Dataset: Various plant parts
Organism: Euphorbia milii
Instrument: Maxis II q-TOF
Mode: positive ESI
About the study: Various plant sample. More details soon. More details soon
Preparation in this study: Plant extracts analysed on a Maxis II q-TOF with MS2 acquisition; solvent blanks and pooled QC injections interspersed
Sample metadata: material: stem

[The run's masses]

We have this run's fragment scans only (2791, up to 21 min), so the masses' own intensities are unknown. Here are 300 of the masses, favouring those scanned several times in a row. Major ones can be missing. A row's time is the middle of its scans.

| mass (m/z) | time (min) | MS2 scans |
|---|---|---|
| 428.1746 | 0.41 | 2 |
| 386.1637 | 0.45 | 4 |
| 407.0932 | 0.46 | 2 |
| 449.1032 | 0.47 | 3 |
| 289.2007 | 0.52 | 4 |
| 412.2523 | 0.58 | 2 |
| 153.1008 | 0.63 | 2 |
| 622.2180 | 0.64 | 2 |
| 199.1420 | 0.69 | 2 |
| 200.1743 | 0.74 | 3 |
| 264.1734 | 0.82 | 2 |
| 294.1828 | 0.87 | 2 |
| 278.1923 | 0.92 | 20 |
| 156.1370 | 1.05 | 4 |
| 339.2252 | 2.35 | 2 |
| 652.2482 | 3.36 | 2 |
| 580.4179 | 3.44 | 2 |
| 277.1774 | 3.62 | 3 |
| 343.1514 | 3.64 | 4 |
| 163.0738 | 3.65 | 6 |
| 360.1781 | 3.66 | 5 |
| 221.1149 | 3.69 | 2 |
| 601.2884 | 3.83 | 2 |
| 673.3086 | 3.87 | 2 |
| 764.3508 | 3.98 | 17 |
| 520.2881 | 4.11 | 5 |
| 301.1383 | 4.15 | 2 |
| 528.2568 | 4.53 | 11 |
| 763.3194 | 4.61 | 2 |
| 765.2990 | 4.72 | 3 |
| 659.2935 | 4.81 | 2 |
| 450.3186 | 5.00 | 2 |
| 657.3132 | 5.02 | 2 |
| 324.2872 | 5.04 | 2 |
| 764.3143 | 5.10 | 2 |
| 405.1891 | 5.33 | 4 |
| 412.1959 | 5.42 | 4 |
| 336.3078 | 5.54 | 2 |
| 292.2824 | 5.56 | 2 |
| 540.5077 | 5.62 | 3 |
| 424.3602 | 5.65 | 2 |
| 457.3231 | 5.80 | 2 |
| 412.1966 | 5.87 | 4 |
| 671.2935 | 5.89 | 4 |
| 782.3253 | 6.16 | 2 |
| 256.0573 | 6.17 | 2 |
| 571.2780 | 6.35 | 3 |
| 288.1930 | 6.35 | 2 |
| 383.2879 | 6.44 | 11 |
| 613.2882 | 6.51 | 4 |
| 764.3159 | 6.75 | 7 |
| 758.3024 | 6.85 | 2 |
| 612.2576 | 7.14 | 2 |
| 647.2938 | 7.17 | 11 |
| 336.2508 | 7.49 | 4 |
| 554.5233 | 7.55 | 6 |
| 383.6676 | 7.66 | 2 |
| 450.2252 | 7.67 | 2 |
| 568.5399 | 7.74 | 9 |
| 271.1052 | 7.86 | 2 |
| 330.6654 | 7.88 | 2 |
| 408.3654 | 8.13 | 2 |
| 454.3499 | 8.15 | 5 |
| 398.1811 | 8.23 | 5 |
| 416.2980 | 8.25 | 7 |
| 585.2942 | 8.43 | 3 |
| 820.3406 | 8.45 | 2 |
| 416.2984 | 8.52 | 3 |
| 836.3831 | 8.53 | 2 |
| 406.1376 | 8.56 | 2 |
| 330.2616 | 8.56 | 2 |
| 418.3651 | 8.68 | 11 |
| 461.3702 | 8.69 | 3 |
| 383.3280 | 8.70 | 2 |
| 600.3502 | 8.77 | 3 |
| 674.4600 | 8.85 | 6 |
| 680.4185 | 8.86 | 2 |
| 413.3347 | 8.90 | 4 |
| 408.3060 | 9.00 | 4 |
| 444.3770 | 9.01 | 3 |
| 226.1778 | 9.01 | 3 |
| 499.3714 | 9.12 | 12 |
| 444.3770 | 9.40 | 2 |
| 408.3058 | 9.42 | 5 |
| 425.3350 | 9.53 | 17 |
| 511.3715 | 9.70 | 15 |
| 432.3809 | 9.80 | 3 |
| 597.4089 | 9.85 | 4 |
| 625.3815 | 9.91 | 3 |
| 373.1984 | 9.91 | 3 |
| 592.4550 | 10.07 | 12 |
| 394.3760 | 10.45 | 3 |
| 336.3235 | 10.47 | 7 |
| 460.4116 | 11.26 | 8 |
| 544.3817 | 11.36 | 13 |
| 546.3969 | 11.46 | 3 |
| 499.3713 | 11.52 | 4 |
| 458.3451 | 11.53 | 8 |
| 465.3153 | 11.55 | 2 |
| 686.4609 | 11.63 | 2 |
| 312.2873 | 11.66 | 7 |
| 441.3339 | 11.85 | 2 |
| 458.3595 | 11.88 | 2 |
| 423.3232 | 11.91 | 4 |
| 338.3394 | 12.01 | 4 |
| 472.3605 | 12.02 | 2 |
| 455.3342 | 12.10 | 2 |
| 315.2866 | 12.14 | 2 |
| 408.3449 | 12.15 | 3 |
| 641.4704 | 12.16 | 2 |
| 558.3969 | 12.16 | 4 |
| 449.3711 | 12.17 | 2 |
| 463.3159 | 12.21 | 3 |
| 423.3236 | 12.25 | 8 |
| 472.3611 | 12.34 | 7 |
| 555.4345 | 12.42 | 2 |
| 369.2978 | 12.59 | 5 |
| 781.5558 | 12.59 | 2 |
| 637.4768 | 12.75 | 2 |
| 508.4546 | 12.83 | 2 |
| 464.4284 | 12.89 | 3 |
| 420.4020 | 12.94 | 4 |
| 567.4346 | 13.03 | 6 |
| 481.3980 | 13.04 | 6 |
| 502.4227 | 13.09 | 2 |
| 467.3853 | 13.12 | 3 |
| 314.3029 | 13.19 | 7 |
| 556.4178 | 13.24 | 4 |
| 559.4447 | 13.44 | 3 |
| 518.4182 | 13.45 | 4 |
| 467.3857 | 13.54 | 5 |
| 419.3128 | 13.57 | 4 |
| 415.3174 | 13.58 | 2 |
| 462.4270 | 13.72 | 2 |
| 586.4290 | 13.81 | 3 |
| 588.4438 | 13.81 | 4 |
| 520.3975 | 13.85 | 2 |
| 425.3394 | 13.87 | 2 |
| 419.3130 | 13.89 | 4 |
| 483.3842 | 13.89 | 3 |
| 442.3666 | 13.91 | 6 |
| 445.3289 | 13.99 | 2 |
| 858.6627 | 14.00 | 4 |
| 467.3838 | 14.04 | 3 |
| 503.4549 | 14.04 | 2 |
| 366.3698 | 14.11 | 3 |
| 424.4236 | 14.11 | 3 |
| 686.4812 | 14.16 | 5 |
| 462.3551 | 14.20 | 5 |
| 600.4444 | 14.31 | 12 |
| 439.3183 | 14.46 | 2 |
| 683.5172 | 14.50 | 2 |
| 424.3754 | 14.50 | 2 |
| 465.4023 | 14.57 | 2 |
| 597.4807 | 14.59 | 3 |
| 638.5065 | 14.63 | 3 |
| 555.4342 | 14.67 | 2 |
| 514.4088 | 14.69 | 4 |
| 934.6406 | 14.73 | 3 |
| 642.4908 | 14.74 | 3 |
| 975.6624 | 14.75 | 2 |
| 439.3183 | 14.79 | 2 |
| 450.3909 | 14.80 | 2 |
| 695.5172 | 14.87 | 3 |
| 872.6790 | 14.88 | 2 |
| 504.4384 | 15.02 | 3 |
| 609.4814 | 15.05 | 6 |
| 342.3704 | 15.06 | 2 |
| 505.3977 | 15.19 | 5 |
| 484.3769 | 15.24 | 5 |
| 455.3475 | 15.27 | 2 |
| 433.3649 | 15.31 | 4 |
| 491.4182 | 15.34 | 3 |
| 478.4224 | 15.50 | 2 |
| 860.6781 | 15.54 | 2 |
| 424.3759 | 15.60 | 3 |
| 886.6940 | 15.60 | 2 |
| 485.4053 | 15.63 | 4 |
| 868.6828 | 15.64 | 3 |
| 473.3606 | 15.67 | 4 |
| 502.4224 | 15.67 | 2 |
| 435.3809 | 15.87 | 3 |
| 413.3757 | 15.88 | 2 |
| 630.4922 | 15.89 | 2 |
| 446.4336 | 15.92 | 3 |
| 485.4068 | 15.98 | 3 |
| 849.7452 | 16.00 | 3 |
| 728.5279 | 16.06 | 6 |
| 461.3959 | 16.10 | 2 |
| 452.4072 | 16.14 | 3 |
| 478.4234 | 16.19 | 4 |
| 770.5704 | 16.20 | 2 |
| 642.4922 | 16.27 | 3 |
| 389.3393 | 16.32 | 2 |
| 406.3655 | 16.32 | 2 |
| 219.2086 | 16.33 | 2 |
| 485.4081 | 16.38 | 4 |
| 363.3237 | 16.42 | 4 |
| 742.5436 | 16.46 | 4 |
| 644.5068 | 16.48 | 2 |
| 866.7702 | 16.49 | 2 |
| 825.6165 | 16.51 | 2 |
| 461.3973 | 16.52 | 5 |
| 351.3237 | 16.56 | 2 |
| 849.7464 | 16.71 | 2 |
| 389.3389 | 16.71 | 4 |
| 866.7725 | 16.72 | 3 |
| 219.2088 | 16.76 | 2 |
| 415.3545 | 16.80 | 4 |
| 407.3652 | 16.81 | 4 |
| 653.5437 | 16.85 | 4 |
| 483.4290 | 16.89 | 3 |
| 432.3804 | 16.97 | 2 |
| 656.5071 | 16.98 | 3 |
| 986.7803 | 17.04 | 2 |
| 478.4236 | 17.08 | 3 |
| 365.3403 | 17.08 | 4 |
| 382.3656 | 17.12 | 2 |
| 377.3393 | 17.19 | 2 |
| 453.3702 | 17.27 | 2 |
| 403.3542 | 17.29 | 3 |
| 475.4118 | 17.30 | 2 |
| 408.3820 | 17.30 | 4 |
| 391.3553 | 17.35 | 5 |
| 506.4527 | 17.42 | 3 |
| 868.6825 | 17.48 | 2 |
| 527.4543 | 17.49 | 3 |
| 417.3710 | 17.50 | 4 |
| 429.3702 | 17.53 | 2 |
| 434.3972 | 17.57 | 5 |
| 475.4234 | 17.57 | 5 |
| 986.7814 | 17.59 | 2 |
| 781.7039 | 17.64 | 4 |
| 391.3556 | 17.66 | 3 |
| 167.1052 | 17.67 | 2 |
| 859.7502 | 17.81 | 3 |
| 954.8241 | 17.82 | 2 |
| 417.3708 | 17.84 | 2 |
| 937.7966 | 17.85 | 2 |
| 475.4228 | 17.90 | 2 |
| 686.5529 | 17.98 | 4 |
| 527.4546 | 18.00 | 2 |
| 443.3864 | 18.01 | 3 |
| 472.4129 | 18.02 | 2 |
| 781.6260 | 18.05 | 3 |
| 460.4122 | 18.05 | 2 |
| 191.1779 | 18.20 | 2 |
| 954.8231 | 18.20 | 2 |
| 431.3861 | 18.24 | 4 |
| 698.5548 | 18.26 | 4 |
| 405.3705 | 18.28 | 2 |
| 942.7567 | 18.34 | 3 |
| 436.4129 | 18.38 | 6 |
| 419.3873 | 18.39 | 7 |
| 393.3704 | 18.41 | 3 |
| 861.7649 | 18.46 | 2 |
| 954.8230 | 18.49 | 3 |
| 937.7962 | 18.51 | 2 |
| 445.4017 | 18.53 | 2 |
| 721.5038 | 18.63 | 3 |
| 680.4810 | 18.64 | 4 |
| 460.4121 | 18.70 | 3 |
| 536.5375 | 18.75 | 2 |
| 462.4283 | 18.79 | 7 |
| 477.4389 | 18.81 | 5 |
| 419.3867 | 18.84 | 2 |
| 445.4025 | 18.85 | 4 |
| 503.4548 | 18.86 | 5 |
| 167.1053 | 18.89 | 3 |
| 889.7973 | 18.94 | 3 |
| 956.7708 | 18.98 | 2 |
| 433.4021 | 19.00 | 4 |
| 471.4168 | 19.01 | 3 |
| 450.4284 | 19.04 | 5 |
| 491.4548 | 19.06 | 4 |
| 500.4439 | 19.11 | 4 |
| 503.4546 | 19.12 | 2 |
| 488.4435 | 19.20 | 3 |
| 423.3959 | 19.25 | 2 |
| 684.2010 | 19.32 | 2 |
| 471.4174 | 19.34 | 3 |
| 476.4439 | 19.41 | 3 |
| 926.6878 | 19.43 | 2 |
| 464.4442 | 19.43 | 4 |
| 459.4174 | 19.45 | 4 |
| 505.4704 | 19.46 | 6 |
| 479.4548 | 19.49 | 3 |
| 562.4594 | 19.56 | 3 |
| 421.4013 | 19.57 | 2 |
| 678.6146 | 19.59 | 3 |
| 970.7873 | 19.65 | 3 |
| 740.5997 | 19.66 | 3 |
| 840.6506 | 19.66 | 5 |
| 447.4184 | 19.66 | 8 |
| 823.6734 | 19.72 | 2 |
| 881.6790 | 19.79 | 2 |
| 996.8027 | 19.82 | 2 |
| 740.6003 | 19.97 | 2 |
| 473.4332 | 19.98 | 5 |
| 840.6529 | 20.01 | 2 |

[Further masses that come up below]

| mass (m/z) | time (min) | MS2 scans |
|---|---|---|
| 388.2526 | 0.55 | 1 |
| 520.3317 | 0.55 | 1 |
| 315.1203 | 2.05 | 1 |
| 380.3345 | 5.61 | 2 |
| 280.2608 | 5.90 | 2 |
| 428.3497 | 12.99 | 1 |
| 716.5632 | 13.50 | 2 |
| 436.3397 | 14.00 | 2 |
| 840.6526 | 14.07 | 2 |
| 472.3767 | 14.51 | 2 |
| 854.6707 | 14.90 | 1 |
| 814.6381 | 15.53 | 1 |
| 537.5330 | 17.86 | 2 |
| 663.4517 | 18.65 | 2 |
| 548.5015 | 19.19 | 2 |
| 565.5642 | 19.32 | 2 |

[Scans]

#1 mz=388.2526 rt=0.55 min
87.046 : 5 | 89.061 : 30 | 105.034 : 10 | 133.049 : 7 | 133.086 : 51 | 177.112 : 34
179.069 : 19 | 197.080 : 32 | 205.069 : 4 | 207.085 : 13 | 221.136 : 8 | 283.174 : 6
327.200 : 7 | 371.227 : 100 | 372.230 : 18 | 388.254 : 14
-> [M+NH4]+ of C16H34O9, probably Octaethylene glycol, OCCOCCOCCOCCOCCOCCOCCOCCO.
Structure candidates for C16H34O9 [M+NH4]+, most likely first: Octaethylene glycol, OCCOCCOCCOCCOCCOCCOCCOCCO 0.86; other 0.14
Assigned peaks: 87.046 C4H7O2+; 89.061 C4H9O2+ (*CCOCCO); 105.034 C7H5O+; 133.049 C5H9O4+; 133.086 C6H13O3+ (*CCOCCOCCO); 177.112 C8H17O4+ (*CCOCCOCCOCCO); 179.069 C10H11O3+; 197.080 C10H13O4+; 205.069 C8H13O6+; 207.085 C8H15O6+; 283.174 C12H27O7+ (*OCCOCCOCCOCCOCCOCCO); 327.200 C14H31O8+ (*OCCOCCOCCOCCOCCOCCOCCO); 371.227 C16H35O9+ loss of NH3; 388.254 C16H38NO9+ precursor

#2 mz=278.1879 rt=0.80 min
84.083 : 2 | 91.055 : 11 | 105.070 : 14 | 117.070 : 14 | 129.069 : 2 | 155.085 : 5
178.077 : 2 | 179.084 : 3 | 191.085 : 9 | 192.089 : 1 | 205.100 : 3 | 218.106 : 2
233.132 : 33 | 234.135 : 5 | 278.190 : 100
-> Level 2: Amitriptyline | C20H23N | [M+H]+ | CN(C)CCC=C1c2ccccc2CCc2ccccc21.
Assigned peaks: 91.055 C7H7+ benzyl/tropylium; 105.070 C8H9+; 117.070 C9H9+; 129.069 C10H9+; 155.085 C12H11+; 179.084 C14H11+ loss of C6H13N; 191.085 C15H11+ loss of C5H13N; 205.100 C16H13+ (*C=C1c2ccccc2CCc2ccccc21); 233.132 C18H17+ loss of C2H7N; 278.190 C20H24N+ precursor

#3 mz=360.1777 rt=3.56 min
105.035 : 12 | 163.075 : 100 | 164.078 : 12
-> Tentatively Di(propylene glycol) dibenzoate, CC(COCC(C)OC(=O)c1ccccc1)OC(=O)c1ccccc1 (C20H22O5, [M+NH4]+). Class: Benzene and substituted derivatives.
Structure candidates for C20H22O5 [M+NH4]+, most likely first: Di(propylene glycol) dibenzoate, CC(COCC(C)OC(=O)c1ccccc1)OC(=O)c1ccccc1 0.63; 2-(2-benzoyloxypropoxy)propyl benzoate, CC(COC(=O)c1ccccc1)OCC(C)OC(=O)c1ccccc1 0.14; 2-(1-benzoyloxypropan-2-yloxy)propyl benzoate, CC(COC(=O)c1ccccc1)OC(C)COC(=O)c1ccccc1 0.06; 3-(3-benzoyloxypropoxy)propyl benzoate, O=C(OCCCOCCCOC(=O)c1ccccc1)c1ccccc1 0.04; other 0.13
Assigned peaks: 105.035 C7H5O+; 163.075 C10H11O2+

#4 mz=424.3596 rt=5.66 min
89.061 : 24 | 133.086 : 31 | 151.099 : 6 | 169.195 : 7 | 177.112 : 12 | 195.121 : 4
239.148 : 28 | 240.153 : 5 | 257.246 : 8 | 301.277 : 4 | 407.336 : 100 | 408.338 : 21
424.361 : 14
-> Likely Laureth-5, CCCCCCCCCCCCOCCOCCOCCOCCOCCO or a close isomer (C22H46O6, [M+NH4]+).
Structure candidates for C22H46O6 [M+NH4]+, most likely first: Laureth-5, CCCCCCCCCCCCOCCOCCOCCOCCOCCO 0.39; other 0.61
Assigned peaks: 169.195 C12H25+; 195.121 C8H19O5+; 239.148 C10H23O6+; 407.336 C22H47O6+ loss of NH3; 424.361 C22H50NO6+ precursor

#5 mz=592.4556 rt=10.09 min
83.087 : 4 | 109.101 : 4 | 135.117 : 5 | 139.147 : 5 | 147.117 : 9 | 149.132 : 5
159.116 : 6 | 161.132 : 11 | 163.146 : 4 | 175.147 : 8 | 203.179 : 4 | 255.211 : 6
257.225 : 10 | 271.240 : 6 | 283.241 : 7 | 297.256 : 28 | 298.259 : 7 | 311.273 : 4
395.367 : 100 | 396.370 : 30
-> Formula C35H58O6, ion [M+NH4]+. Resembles Stigmasterol glucoside (CCC(C=CC(C)C1CCC2C3CC=C4CC(OC5OC(CO)C(O)C(O)C5O)CCC4(C)C3CCC12C)C(C)C) but not peak for peak; possibly an isomer.
Assigned peaks: 109.101 C8H13+; 135.117 C10H15+; 147.117 C11H15+; 149.132 C11H17+; 159.116 C12H15+; 161.132 C12H17+; 163.146 C12H19+; 175.147 C13H19+; 255.211 C19H27+; 257.225 C19H29+; 283.241 C21H31+; 297.256 C22H33+; 311.273 C23H35+; 395.367 C29H47+

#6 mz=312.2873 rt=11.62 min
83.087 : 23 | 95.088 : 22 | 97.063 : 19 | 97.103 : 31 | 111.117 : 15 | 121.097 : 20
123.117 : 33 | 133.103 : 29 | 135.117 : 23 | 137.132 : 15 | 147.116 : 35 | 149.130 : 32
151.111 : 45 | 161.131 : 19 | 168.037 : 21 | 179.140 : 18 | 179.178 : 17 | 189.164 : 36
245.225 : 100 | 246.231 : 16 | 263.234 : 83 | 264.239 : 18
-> A weak lead: FA 18:2 methyl ester, C19H34O2, [M+NH4]+. A better scan would help confirm this.
Assigned peaks: 83.087 C6H11+; 97.063 C6H9O+; 97.103 C7H13+; 111.117 C8H15+; 123.117 C9H15+; 135.117 C10H15+; 137.132 C10H17+; 147.116 C11H15+; 149.130 C11H17+; 151.111 C10H15O+; 161.131 C12H17+; 179.178 C13H23+; 245.225 C18H29+; 263.234 C18H31O+

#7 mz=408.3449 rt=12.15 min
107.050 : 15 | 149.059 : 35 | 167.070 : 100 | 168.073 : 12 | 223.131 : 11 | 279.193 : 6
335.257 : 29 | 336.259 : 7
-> Likely Octyl-3,5-di-tert-butyl-4-hydroxyhydrocinnamate, CCCCCCCCOC(=O)CCc1cc(C(C)(C)C)c(O)c(C(C)(C)C)c1 or a close isomer (C25H42O3, [M+NH4]+).
Structure candidates for C25H42O3 [M+NH4]+, most likely first: Octyl-3,5-di-tert-butyl-4-hydroxyhydrocinnamate, CCCCCCCCOC(=O)CCc1cc(C(C)(C)C)c(O)c(C(C)(C)C)c1 0.31; 2-ethylhexyl 3-(3,5-ditert-butyl-4-hydroxyphenyl)propanoate, CCCCC(CC)COC(=O)CCc1cc(C(C)(C)C)c(O)c(C(C)(C)C)c1 0.09; CC(C)CCCCCOC(=O)CCc1cc(C(C)(C)C)c(O)c(C(C)(C)C)c1 0.03; other 0.57
Assigned peaks: 107.050 C7H7O+; 149.059 C9H9O2+; 167.070 C9H11O3+; 223.131 C13H19O3+; 279.193 C17H27O3+; 335.257 C21H35O3+ loss of C4H11N

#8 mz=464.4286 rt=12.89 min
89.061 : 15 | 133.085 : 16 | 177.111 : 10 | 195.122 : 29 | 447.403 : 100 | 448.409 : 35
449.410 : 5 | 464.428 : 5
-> Tentatively 2-[2-[2-(2-octadecoxyethoxy)ethoxy]ethoxy]ethanol, CCCCCCCCCCCCCCCCCCOCCOCCOCCOCCO or a related isomer (C26H54O5, [M+NH4]+). Class: Organooxygen compounds.
Assigned peaks: 195.122 C8H19O5+; 447.403 C26H55O5+ loss of NH3; 464.428 C26H58NO5+ precursor

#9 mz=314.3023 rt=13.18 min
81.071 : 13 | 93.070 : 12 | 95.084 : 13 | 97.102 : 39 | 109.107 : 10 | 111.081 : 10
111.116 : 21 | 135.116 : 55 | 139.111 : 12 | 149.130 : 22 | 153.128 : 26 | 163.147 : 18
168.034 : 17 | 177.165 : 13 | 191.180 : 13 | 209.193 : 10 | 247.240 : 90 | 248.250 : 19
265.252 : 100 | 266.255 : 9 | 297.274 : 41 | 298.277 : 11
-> A weak lead: FA 18:1 methyl ester, C19H36O2, [M+NH4]+.
Assigned peaks: 81.071 C6H9+; 93.070 C7H9+; 95.084 C7H11+; 97.102 C7H13+; 111.081 C7H11O+; 111.116 C8H15+; 135.116 C10H15+; 139.111 C9H15O+; 153.128 C10H17O+; 163.147 C12H19+; 247.240 C18H31+; 265.252 C18H33O+

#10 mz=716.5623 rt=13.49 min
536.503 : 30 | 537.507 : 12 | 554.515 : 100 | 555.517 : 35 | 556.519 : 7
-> [M+H-H2O]+ of HexCer 34:0;O4, C40H79NO10.
Assigned peaks: 536.503 C34H66NO3+; 554.515 C34H68NO4+

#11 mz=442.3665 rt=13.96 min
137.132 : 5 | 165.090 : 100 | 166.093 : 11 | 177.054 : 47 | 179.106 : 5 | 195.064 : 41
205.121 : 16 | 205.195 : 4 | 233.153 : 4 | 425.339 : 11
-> Tentatively alpha-Tocotrienol, CC(C)=CCCC(C)=CCCC(C)=CCCC1(C)CCc2c(C)c(O)c(C)c(C)c2O1 (C29H44O2, [M+NH4]+). A better scan would help confirm this.
Structure candidates for C29H44O2 [M+NH4]+, most likely first: alpha-Tocotrienol, CC(C)=CCCC(C)=CCCC(C)=CCCC1(C)CCc2c(C)c(O)c(C)c(C)c2O1 0.57; COc1cc2c(c(C)c1C)OC(C)(CCC=C(C)CCC=C(C)CCC=C(C)C)CC2 0.03; other 0.40
Assigned peaks: 137.132 C10H17+; 165.090 C10H13O2+; 179.106 C11H15O2+; 205.121 C13H17O2+; 205.195 C15H25+; 233.153 C15H21O2+; 425.339 C29H45O2+ loss of NH3

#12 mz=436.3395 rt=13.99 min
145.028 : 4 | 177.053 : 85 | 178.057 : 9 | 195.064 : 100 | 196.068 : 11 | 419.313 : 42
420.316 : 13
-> Tentatively hexadecyl (E)-3-(4-hydroxy-3-methoxyphenyl)prop-2-enoate, CCCCCCCCCCCCCCCCOC(=O)C=Cc1ccc(O)c(OC)c1 or a related isomer (C26H42O4, [M+NH4]+). Class: Cinnamic acids and derivatives.
Assigned peaks: 145.028 C9H5O2+; 177.053 C10H9O3+; 195.064 C10H11O4+; 419.313 C26H43O4+ loss of NH3

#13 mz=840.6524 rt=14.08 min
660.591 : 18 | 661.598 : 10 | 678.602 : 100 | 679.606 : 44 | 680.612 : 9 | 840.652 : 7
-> Probably HexCer 42:3;O4, C48H89NO10, as [M+H]+.
Assigned peaks: 660.591 C42H78NO4+; 678.602 C42H80NO5+; 680.612 C42H82NO5+; 840.652 C48H90NO10+ precursor

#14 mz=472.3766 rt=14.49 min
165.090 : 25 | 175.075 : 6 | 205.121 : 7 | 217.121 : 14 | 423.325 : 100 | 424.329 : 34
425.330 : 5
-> Tentatively COCc1c(O)c(C)c(C)c2c1CCC(C)(CCC=C(C)CCC=C(C)CCC=C(C)C)O2 or a related isomer (C30H46O3, [M+NH4]+).
Structure candidates for C30H46O3 [M+NH4]+, most likely first: COCc1c(O)c(C)c(C)c2c1CCC(C)(CCC=C(C)CCC=C(C)CCC=C(C)C)O2 0.12; other 0.88
Assigned peaks: 165.090 C10H13O2+; 175.075 C11H11O2+; 205.121 C13H17O2+; 217.121 C14H17O2+; 423.325 C29H43O2+

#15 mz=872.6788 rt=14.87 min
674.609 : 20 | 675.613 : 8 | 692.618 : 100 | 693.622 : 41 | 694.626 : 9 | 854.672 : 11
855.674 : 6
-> [M+H]+ of HexCer 43:2;O5, C49H93NO11.
Assigned peaks: 674.609 C43H80NO4+; 692.618 C43H82NO5+; 854.672 C49H92NO10+ loss of H2O

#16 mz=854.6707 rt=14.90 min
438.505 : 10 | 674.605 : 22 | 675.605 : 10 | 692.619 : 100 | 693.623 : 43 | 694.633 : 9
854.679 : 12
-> Appears at about the same time as scan 15, and together they fit one molecule, C49H93NO11, as [M+H]+ there and [M+H-H2O]+ here. From this scan alone: A weak lead: HexCer 43:3;O4, C49H91NO10, [M+H]+.
Assigned peaks: 438.505 C30H64N+; 674.605 C43H80NO4+; 692.619 C43H82NO5+; 694.633 C43H84NO5+; 854.679 C49H92NO10+ precursor

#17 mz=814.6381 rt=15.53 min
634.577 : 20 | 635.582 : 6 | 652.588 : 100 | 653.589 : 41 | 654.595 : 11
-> A weak lead: HexCer 40:2;O4, C46H87NO10, [M+H]+.
Assigned peaks: 634.577 C40H76NO4+; 652.588 C40H78NO5+

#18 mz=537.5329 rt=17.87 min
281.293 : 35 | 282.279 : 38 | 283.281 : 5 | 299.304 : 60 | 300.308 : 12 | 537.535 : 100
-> Tentatively N-[2-(hexadecanoylamino)ethyl]hexadecanamide, CCCCCCCCCCCCCCCC(=O)NCCNC(=O)CCCCCCCCCCCCCCC or a related isomer (C34H68N2O2, [M+H]+).
Assigned peaks: 281.293 C18H37N2+; 282.279 C18H36NO+; 299.304 C18H39N2O+; 537.535 C34H69N2O2+ precursor

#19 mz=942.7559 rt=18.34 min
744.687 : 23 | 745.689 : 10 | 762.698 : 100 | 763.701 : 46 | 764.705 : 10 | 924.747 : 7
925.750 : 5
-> A weak lead: HexCer 48:2;O5, C54H103NO11, [M+H]+.
Assigned peaks: 744.687 C48H90NO4+; 762.698 C48H92NO5+; 924.747 C54H102NO10+ loss of H2O

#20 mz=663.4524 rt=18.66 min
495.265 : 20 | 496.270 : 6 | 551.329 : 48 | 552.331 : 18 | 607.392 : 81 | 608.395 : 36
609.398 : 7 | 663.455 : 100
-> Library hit: Tris(2,4-di-tert-butylphenyl)phosphate; C42H63O4P; [M+H]+; CC(C)(C)c1ccc(OP(=O)(Oc2ccc(C(C)(C)C)cc2C(C)(C)C)Oc2ccc(C(C)(C)C)cc2C(C)(C)C)c(C(C)(C)C)c1. Regioisomers cannot be ruled out by MS2.
Assigned peaks: 495.265 C30H40O4P+; 551.329 C34H48O4P+; 607.392 C38H56O4P+ loss of C4H8; 663.455 C42H64O4P+ precursor

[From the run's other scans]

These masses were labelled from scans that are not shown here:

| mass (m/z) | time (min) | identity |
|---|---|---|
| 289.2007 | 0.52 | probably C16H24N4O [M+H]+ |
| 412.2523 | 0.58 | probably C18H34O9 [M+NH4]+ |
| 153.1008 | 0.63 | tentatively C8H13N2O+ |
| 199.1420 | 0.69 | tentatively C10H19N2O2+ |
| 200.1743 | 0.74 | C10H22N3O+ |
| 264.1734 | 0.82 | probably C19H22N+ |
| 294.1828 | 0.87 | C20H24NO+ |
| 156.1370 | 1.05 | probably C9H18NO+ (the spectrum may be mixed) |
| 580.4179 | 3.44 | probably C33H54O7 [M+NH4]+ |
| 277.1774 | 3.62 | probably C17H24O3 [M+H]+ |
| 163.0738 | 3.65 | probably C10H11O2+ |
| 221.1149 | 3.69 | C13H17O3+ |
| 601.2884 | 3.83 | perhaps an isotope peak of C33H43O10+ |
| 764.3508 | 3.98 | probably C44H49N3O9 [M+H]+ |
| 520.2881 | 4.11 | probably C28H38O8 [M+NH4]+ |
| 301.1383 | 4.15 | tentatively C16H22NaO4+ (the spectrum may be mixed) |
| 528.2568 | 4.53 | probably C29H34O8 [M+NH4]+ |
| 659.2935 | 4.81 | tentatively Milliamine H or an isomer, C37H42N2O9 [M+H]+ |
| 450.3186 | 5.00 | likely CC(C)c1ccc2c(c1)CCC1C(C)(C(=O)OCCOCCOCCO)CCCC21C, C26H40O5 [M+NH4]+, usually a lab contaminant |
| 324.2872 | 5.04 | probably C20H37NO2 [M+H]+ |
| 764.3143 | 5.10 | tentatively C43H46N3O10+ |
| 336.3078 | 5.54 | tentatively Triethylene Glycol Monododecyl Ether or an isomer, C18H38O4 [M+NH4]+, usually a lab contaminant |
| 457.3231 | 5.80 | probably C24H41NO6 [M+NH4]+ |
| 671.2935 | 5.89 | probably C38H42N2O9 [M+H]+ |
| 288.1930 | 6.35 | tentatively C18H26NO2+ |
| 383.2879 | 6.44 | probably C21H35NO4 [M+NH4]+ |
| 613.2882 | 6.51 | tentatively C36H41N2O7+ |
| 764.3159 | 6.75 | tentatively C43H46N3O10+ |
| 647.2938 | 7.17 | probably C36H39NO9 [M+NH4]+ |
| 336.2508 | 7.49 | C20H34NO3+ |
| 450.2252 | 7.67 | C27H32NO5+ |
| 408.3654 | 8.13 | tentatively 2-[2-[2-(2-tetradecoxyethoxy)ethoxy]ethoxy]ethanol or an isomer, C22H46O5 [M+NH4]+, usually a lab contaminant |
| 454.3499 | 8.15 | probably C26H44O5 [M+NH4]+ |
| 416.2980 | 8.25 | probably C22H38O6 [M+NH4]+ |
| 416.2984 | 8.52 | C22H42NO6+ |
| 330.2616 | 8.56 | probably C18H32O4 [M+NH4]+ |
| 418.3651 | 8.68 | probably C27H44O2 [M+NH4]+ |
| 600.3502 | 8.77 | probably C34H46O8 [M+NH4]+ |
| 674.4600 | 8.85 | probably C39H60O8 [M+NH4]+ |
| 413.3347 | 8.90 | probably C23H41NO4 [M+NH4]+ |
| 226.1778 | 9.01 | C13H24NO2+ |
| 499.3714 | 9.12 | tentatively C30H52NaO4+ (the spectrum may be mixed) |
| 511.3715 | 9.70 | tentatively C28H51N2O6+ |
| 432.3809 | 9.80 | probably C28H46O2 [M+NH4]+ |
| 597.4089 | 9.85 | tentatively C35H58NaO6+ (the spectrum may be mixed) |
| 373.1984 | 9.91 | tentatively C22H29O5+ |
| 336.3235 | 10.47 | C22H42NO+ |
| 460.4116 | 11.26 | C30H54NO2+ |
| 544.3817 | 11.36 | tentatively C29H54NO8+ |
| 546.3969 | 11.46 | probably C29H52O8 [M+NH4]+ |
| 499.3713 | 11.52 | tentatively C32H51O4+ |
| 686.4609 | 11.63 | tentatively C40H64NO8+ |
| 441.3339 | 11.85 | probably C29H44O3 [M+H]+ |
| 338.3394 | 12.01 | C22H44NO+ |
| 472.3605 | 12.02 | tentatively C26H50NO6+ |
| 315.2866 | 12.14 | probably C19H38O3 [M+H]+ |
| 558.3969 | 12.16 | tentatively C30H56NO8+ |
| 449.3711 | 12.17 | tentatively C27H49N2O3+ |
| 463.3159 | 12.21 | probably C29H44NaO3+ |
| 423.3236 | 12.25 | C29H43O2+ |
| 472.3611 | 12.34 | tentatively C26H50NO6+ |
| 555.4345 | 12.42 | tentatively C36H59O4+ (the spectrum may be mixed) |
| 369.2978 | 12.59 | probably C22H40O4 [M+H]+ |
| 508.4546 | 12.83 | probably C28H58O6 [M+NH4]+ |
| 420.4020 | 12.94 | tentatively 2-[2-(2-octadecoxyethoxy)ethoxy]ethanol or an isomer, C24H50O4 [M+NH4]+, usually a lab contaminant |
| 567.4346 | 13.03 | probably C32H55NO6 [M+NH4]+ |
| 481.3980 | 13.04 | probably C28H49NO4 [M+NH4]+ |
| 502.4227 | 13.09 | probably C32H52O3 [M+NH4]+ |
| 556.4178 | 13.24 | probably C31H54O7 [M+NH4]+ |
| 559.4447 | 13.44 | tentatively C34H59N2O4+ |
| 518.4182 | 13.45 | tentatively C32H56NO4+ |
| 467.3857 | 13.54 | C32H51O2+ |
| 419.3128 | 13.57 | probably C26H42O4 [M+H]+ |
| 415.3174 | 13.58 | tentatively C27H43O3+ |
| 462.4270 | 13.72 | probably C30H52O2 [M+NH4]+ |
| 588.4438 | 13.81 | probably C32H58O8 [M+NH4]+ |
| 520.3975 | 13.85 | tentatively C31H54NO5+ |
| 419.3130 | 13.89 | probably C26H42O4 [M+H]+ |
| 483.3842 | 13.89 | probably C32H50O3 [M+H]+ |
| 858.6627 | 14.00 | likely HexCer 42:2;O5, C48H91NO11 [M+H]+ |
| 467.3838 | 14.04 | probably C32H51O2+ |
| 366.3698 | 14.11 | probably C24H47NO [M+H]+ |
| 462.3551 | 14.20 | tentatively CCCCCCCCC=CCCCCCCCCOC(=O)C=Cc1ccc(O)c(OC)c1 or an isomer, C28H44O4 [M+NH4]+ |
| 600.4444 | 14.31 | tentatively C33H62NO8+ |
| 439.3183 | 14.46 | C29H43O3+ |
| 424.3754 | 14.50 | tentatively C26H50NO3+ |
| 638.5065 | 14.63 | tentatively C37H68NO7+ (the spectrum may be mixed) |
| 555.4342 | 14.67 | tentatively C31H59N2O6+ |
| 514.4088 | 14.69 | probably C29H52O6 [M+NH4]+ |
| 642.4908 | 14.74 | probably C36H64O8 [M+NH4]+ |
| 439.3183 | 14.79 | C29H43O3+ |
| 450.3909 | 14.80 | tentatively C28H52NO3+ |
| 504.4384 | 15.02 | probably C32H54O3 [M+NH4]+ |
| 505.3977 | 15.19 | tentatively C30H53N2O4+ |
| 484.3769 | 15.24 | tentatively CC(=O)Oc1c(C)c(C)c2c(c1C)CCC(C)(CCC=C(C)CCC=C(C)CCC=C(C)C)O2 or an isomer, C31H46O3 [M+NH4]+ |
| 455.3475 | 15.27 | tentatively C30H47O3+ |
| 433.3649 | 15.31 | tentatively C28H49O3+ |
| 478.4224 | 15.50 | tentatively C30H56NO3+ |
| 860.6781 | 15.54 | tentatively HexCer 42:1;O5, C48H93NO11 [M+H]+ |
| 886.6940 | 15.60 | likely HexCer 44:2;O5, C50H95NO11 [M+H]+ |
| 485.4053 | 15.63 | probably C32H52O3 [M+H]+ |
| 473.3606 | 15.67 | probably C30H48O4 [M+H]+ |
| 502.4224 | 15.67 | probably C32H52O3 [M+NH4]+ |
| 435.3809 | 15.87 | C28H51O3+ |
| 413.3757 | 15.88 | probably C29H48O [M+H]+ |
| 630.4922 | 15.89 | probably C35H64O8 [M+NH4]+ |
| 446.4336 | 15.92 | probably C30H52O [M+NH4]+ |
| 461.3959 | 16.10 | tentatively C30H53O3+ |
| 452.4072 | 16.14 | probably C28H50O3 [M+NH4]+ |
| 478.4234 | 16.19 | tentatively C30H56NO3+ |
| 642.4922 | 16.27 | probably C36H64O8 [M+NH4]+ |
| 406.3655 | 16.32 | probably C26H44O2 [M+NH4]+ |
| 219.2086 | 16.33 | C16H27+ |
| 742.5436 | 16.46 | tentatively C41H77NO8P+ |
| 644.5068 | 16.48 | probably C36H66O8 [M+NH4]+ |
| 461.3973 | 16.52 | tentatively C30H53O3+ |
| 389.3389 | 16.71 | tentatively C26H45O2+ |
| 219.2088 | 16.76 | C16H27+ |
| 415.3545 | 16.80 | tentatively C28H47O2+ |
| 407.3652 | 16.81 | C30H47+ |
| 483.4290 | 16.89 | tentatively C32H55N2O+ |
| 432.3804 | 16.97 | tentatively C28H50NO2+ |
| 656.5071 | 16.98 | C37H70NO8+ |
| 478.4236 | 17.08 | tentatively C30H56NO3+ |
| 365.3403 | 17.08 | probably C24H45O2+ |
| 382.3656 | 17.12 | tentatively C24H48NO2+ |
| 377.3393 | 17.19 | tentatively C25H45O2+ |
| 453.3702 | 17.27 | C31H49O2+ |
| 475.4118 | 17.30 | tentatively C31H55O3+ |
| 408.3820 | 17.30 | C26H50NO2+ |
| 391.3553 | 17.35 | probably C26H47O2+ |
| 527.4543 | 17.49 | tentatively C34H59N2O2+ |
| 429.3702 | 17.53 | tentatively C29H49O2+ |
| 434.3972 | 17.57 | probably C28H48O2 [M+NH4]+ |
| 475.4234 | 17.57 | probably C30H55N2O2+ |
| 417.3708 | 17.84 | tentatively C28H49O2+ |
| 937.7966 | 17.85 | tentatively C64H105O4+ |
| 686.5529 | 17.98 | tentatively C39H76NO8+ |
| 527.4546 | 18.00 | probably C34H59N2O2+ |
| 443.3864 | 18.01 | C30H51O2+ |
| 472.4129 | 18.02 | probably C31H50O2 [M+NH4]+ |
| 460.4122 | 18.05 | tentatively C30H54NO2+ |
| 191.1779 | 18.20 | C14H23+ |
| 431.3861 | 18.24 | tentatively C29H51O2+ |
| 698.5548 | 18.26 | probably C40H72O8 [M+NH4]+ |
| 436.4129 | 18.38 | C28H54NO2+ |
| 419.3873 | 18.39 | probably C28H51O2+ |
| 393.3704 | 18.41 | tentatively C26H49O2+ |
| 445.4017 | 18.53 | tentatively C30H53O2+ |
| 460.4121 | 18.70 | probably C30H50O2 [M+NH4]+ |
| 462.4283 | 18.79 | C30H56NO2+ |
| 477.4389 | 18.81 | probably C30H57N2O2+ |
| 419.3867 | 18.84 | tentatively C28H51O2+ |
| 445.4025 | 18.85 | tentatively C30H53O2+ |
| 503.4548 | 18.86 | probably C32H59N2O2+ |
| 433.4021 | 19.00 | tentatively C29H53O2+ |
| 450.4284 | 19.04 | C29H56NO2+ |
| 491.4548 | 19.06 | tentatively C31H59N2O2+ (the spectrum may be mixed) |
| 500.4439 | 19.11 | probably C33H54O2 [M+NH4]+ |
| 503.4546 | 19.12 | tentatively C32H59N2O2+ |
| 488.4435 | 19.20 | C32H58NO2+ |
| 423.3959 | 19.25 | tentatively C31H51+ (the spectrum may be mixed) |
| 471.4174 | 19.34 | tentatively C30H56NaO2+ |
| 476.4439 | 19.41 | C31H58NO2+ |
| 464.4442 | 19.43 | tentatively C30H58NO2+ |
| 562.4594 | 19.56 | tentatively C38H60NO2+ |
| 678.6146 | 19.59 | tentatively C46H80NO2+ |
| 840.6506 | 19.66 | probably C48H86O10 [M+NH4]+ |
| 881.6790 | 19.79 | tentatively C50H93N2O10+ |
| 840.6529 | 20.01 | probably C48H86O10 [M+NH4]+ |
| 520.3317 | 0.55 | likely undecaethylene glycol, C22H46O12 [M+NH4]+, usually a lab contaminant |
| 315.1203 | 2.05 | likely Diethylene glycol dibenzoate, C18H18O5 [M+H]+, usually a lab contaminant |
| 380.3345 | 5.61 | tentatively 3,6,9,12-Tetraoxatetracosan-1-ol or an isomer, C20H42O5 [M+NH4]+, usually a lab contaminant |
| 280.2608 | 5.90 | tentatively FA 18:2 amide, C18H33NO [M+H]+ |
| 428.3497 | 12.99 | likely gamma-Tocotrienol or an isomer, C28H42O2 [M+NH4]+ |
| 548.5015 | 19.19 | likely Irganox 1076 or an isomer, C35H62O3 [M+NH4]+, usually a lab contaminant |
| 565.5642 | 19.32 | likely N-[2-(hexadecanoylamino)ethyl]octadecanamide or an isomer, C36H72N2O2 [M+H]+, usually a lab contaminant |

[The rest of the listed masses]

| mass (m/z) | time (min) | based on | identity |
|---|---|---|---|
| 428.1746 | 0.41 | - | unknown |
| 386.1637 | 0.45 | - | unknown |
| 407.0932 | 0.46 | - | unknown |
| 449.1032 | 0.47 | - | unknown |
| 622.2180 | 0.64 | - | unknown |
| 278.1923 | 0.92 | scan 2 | putatively Amitriptyline, C20H23N [M+H]+ |
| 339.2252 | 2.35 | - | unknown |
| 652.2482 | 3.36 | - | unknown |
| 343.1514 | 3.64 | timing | probably [M+H]+ of the molecule that gives 360.1781 (tentatively Di(propylene glycol) dibenzoate), usually a lab contaminant |
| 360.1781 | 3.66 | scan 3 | tentatively Di(propylene glycol) dibenzoate, C20H22O5 [M+NH4]+, usually a lab contaminant |
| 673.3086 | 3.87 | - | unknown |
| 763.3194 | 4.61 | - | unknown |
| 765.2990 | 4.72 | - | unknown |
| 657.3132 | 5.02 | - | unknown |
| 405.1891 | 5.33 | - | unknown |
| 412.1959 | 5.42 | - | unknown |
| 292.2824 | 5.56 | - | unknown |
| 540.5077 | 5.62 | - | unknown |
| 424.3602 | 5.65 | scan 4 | likely Laureth-5 or an isomer, C22H46O6 [M+NH4]+, usually a lab contaminant |
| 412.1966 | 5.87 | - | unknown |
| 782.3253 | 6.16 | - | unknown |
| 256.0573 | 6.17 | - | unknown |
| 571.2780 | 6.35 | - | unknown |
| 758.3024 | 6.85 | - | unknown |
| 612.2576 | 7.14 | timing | probably [M+H-H2O]+ of the molecule that gives 647.2938 (C36H39NO9) |
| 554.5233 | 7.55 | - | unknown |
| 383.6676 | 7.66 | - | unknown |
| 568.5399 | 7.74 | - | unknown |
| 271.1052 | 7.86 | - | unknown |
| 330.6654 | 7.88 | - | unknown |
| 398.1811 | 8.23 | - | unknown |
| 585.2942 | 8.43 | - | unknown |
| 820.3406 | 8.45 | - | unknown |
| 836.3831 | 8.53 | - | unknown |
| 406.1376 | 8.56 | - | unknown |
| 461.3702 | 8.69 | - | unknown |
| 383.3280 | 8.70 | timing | probably [M+H-H2O]+ of the molecule that gives 418.3651 (C27H44O2) |
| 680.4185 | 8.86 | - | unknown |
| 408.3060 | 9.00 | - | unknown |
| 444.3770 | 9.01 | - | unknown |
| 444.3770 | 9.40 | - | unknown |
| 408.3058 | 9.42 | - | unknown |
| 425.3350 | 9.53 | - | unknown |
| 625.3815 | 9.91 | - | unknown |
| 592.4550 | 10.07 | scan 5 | tentatively Stigmasterol glucoside or an isomer, C35H58O6 [M+NH4]+ |
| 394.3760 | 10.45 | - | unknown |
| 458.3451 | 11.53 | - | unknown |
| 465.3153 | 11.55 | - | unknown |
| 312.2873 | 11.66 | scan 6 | tentatively FA 18:2 methyl ester, C19H34O2 [M+NH4]+ |
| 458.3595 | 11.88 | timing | probably [M+NH4]+ of the molecule that gives 441.3339 (C29H44O3) |
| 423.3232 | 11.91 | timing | probably [M+H-H2O]+ of the molecule that gives 441.3339 (C29H44O3) |
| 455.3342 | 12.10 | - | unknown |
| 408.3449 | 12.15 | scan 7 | likely Octyl-3,5-di-tert-butyl-4-hydroxyhydrocinnamate or an isomer, C25H42O3 [M+NH4]+, usually a lab contaminant |
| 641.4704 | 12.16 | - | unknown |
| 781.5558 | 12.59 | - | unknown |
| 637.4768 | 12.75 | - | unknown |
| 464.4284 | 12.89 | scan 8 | tentatively 2-[2-[2-(2-octadecoxyethoxy)ethoxy]ethoxy]ethanol or an isomer, C26H54O5 [M+NH4]+, usually a lab contaminant |
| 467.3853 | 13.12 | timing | probably [M+H-H2O]+ of the molecule that gives 502.4227 (C32H52O3) |
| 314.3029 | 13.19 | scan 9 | tentatively FA 18:1 methyl ester, C19H36O2 [M+NH4]+ |
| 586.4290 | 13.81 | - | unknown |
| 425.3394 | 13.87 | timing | probably [M+H]+ of the molecule that gives 442.3666 (tentatively alpha-Tocotrienol) |
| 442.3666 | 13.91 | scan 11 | tentatively alpha-Tocotrienol, C29H44O2 [M+NH4]+ |
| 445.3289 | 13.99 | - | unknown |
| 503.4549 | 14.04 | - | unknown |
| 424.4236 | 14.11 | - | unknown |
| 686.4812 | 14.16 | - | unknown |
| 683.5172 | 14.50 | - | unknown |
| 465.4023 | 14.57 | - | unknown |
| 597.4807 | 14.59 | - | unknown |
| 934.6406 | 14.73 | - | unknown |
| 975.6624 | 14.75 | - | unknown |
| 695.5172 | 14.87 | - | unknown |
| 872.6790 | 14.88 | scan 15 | HexCer 43:2;O5, C49H93NO11 [M+H]+ |
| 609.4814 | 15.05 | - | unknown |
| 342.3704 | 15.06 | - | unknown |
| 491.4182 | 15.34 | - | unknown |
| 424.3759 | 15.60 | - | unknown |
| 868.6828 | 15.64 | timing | probably [M+H-H2O]+ of the molecule that gives 886.6940 (likely HexCer 44:2;O5) |
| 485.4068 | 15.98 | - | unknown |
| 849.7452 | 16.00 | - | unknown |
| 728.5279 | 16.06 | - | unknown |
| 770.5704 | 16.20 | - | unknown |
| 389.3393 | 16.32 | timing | probably [M+H]+ of the molecule that gives 406.3655 (C26H44O2) |
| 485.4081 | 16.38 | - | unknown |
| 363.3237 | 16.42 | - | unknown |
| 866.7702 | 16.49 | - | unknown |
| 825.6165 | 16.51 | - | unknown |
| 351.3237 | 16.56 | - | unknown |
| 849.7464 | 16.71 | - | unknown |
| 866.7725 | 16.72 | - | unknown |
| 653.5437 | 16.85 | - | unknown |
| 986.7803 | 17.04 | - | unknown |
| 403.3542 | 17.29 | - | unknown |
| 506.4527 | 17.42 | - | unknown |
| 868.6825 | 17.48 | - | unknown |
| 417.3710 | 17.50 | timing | probably [M+H]+ of the molecule that gives 434.3972 (C28H48O2) |
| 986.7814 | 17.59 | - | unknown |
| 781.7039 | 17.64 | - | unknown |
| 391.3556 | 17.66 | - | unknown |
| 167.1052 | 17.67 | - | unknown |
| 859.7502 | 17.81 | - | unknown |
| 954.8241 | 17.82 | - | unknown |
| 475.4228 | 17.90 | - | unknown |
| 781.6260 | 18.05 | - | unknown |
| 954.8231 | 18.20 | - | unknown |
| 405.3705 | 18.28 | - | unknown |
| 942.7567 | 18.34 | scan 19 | tentatively HexCer 48:2;O5, C54H103NO11 [M+H]+ |
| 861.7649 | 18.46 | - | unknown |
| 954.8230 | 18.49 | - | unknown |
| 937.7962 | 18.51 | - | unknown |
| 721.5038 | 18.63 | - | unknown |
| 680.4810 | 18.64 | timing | probably [M+NH4]+ of the molecule that gives 663.4517 (putatively Tris(2,4-di-tert-butylphenyl)phosphate), usually a lab contaminant |
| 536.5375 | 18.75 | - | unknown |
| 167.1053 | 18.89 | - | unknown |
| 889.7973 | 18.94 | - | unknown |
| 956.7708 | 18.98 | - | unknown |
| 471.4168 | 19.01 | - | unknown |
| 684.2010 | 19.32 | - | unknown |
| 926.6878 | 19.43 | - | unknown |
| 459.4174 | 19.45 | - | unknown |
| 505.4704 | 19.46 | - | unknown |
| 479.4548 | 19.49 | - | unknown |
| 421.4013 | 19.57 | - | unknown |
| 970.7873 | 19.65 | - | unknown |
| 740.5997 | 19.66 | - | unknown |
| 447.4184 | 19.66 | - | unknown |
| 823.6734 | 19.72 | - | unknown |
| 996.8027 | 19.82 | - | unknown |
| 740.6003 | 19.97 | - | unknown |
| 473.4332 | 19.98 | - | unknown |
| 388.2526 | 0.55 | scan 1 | likely Octaethylene glycol, C16H34O9 [M+NH4]+, usually a lab contaminant |
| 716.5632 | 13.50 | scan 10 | HexCer 34:0;O4, C40H79NO10 [M+H-H2O]+ |
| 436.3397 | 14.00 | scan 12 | tentatively hexadecyl (E)-3-(4-hydroxy-3-methoxyphenyl)prop-2-enoate or an isomer, C26H42O4 [M+NH4]+ |
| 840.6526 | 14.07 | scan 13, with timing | likely HexCer 42:3;O4, C48H89NO10 [M+H]+, though it may just be [M+H-H2O]+ of the molecule that gives 858.6627 (likely HexCer 42:2;O5) |
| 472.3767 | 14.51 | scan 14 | tentatively COCc1c(O)c(C)c(C)c2c1CCC(C)(CCC=C(C)CCC=C(C)CCC=C(C)C)O2 or an isomer, C30H46O3 [M+NH4]+ |
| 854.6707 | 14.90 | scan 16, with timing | tentatively HexCer 43:3;O4, C49H91NO10 [M+H]+, though it may just be [M+H-H2O]+ of the molecule that gives 872.6790 (HexCer 43:2;O5) |
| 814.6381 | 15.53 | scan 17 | tentatively HexCer 40:2;O4, C46H87NO10 [M+H]+ |
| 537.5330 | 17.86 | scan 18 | tentatively N-[2-(hexadecanoylamino)ethyl]hexadecanamide or an isomer, C34H68N2O2 [M+H]+, usually a lab contaminant |
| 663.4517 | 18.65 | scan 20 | putatively Tris(2,4-di-tert-butylphenyl)phosphate, C42H63O4P [M+H]+, usually a lab contaminant |

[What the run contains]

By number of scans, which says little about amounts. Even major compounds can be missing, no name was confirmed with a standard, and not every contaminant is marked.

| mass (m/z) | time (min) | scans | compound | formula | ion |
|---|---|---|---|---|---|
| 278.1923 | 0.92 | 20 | putatively Amitriptyline | C20H23N | [M+H]+ |
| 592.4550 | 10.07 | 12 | tentatively Stigmasterol glucoside or an isomer | C35H58O6 | [M+NH4]+ |
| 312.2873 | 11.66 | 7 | tentatively FA 18:2 methyl ester | C19H34O2 | [M+NH4]+ |
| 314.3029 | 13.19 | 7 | tentatively FA 18:1 methyl ester | C19H36O2 | [M+NH4]+ |
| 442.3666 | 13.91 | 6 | tentatively alpha-Tocotrienol | C29H44O2 | [M+NH4]+ |
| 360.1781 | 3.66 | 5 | tentatively Di(propylene glycol) dibenzoate, usually a lab contaminant | C20H22O5 | [M+NH4]+ |
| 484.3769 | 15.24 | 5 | tentatively CC(=O)Oc1c(C)c(C)c2c(c1C)CCC(C)(CCC=C(C)CCC=C(C)CCC=C(C)C)O2 or an isomer | C31H46O3 | [M+NH4]+ |
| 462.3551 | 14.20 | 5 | tentatively CCCCCCCCC=CCCCCCCCCOC(=O)C=Cc1ccc(O)c(OC)c1 or an isomer | C28H44O4 | [M+NH4]+ |
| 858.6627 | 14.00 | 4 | likely HexCer 42:2;O5 | C48H91NO11 | [M+H]+ |
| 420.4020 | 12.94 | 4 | tentatively 2-[2-(2-octadecoxyethoxy)ethoxy]ethanol or an isomer, usually a lab contaminant | C24H50O4 | [M+NH4]+ |
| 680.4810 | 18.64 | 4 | putatively Tris(2,4-di-tert-butylphenyl)phosphate, usually a lab contaminant | C42H63O4P | probably [M+NH4]+ |
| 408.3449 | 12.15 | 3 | likely Octyl-3,5-di-tert-butyl-4-hydroxyhydrocinnamate or an isomer, usually a lab contaminant | C25H42O3 | [M+NH4]+ |
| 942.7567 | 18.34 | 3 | tentatively HexCer 48:2;O5 | C54H103NO11 | [M+H]+ |
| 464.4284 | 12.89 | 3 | tentatively 2-[2-[2-(2-octadecoxyethoxy)ethoxy]ethoxy]ethanol or an isomer, usually a lab contaminant | C26H54O5 | [M+NH4]+ |
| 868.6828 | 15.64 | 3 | likely HexCer 44:2;O5 | C50H95NO11 | probably [M+H-H2O]+ |
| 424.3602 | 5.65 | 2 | likely Laureth-5 or an isomer, usually a lab contaminant | C22H46O6 | [M+NH4]+ |
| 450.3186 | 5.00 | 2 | likely CC(C)c1ccc2c(c1)CCC1C(C)(C(=O)OCCOCCOCCO)CCCC21C, usually a lab contaminant | C26H40O5 | [M+NH4]+ |
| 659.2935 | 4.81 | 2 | tentatively Milliamine H or an isomer | C37H42N2O9 | [M+H]+ |
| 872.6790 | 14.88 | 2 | HexCer 43:2;O5 | C49H93NO11 | [M+H]+ |
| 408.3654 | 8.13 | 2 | tentatively 2-[2-[2-(2-tetradecoxyethoxy)ethoxy]ethoxy]ethanol or an isomer, usually a lab contaminant | C22H46O5 | [M+NH4]+ |
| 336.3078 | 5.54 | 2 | tentatively Triethylene Glycol Monododecyl Ether or an isomer, usually a lab contaminant | C18H38O4 | [M+NH4]+ |
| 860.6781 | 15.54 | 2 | tentatively HexCer 42:1;O5 | C48H93NO11 | [M+H]+ |
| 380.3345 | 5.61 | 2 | tentatively 3,6,9,12-Tetraoxatetracosan-1-ol or an isomer, usually a lab contaminant | C20H42O5 | [M+NH4]+ |
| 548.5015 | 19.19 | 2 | likely Irganox 1076 or an isomer, usually a lab contaminant | C35H62O3 | [M+NH4]+ |
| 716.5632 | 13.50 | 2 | HexCer 34:0;O4 | C40H79NO10 | [M+H-H2O]+ |
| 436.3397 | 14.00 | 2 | tentatively hexadecyl (E)-3-(4-hydroxy-3-methoxyphenyl)prop-2-enoate or an isomer | C26H42O4 | [M+NH4]+ |
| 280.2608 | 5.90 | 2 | tentatively FA 18:2 amide | C18H33NO | [M+H]+ |
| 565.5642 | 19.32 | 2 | likely N-[2-(hexadecanoylamino)ethyl]octadecanamide or an isomer, usually a lab contaminant | C36H72N2O2 | [M+H]+ |
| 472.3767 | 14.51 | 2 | tentatively COCc1c(O)c(C)c(C)c2c1CCC(C)(CCC=C(C)CCC=C(C)CCC=C(C)C)O2 or an isomer | C30H46O3 | [M+NH4]+ |
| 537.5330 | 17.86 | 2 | tentatively N-[2-(hexadecanoylamino)ethyl]hexadecanamide or an isomer, usually a lab contaminant | C34H68N2O2 | [M+H]+ |
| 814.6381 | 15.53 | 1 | tentatively HexCer 40:2;O4 | C46H87NO10 | [M+H]+ |
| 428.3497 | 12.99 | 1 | likely gamma-Tocotrienol or an isomer | C28H42O2 | [M+NH4]+ |
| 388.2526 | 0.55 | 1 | likely Octaethylene glycol, usually a lab contaminant | C16H34O9 | [M+NH4]+ |
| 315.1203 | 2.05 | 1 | likely Diethylene glycol dibenzoate, usually a lab contaminant | C18H18O5 | [M+H]+ |
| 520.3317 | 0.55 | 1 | likely undecaethylene glycol, usually a lab contaminant | C22H46O12 | [M+NH4]+ |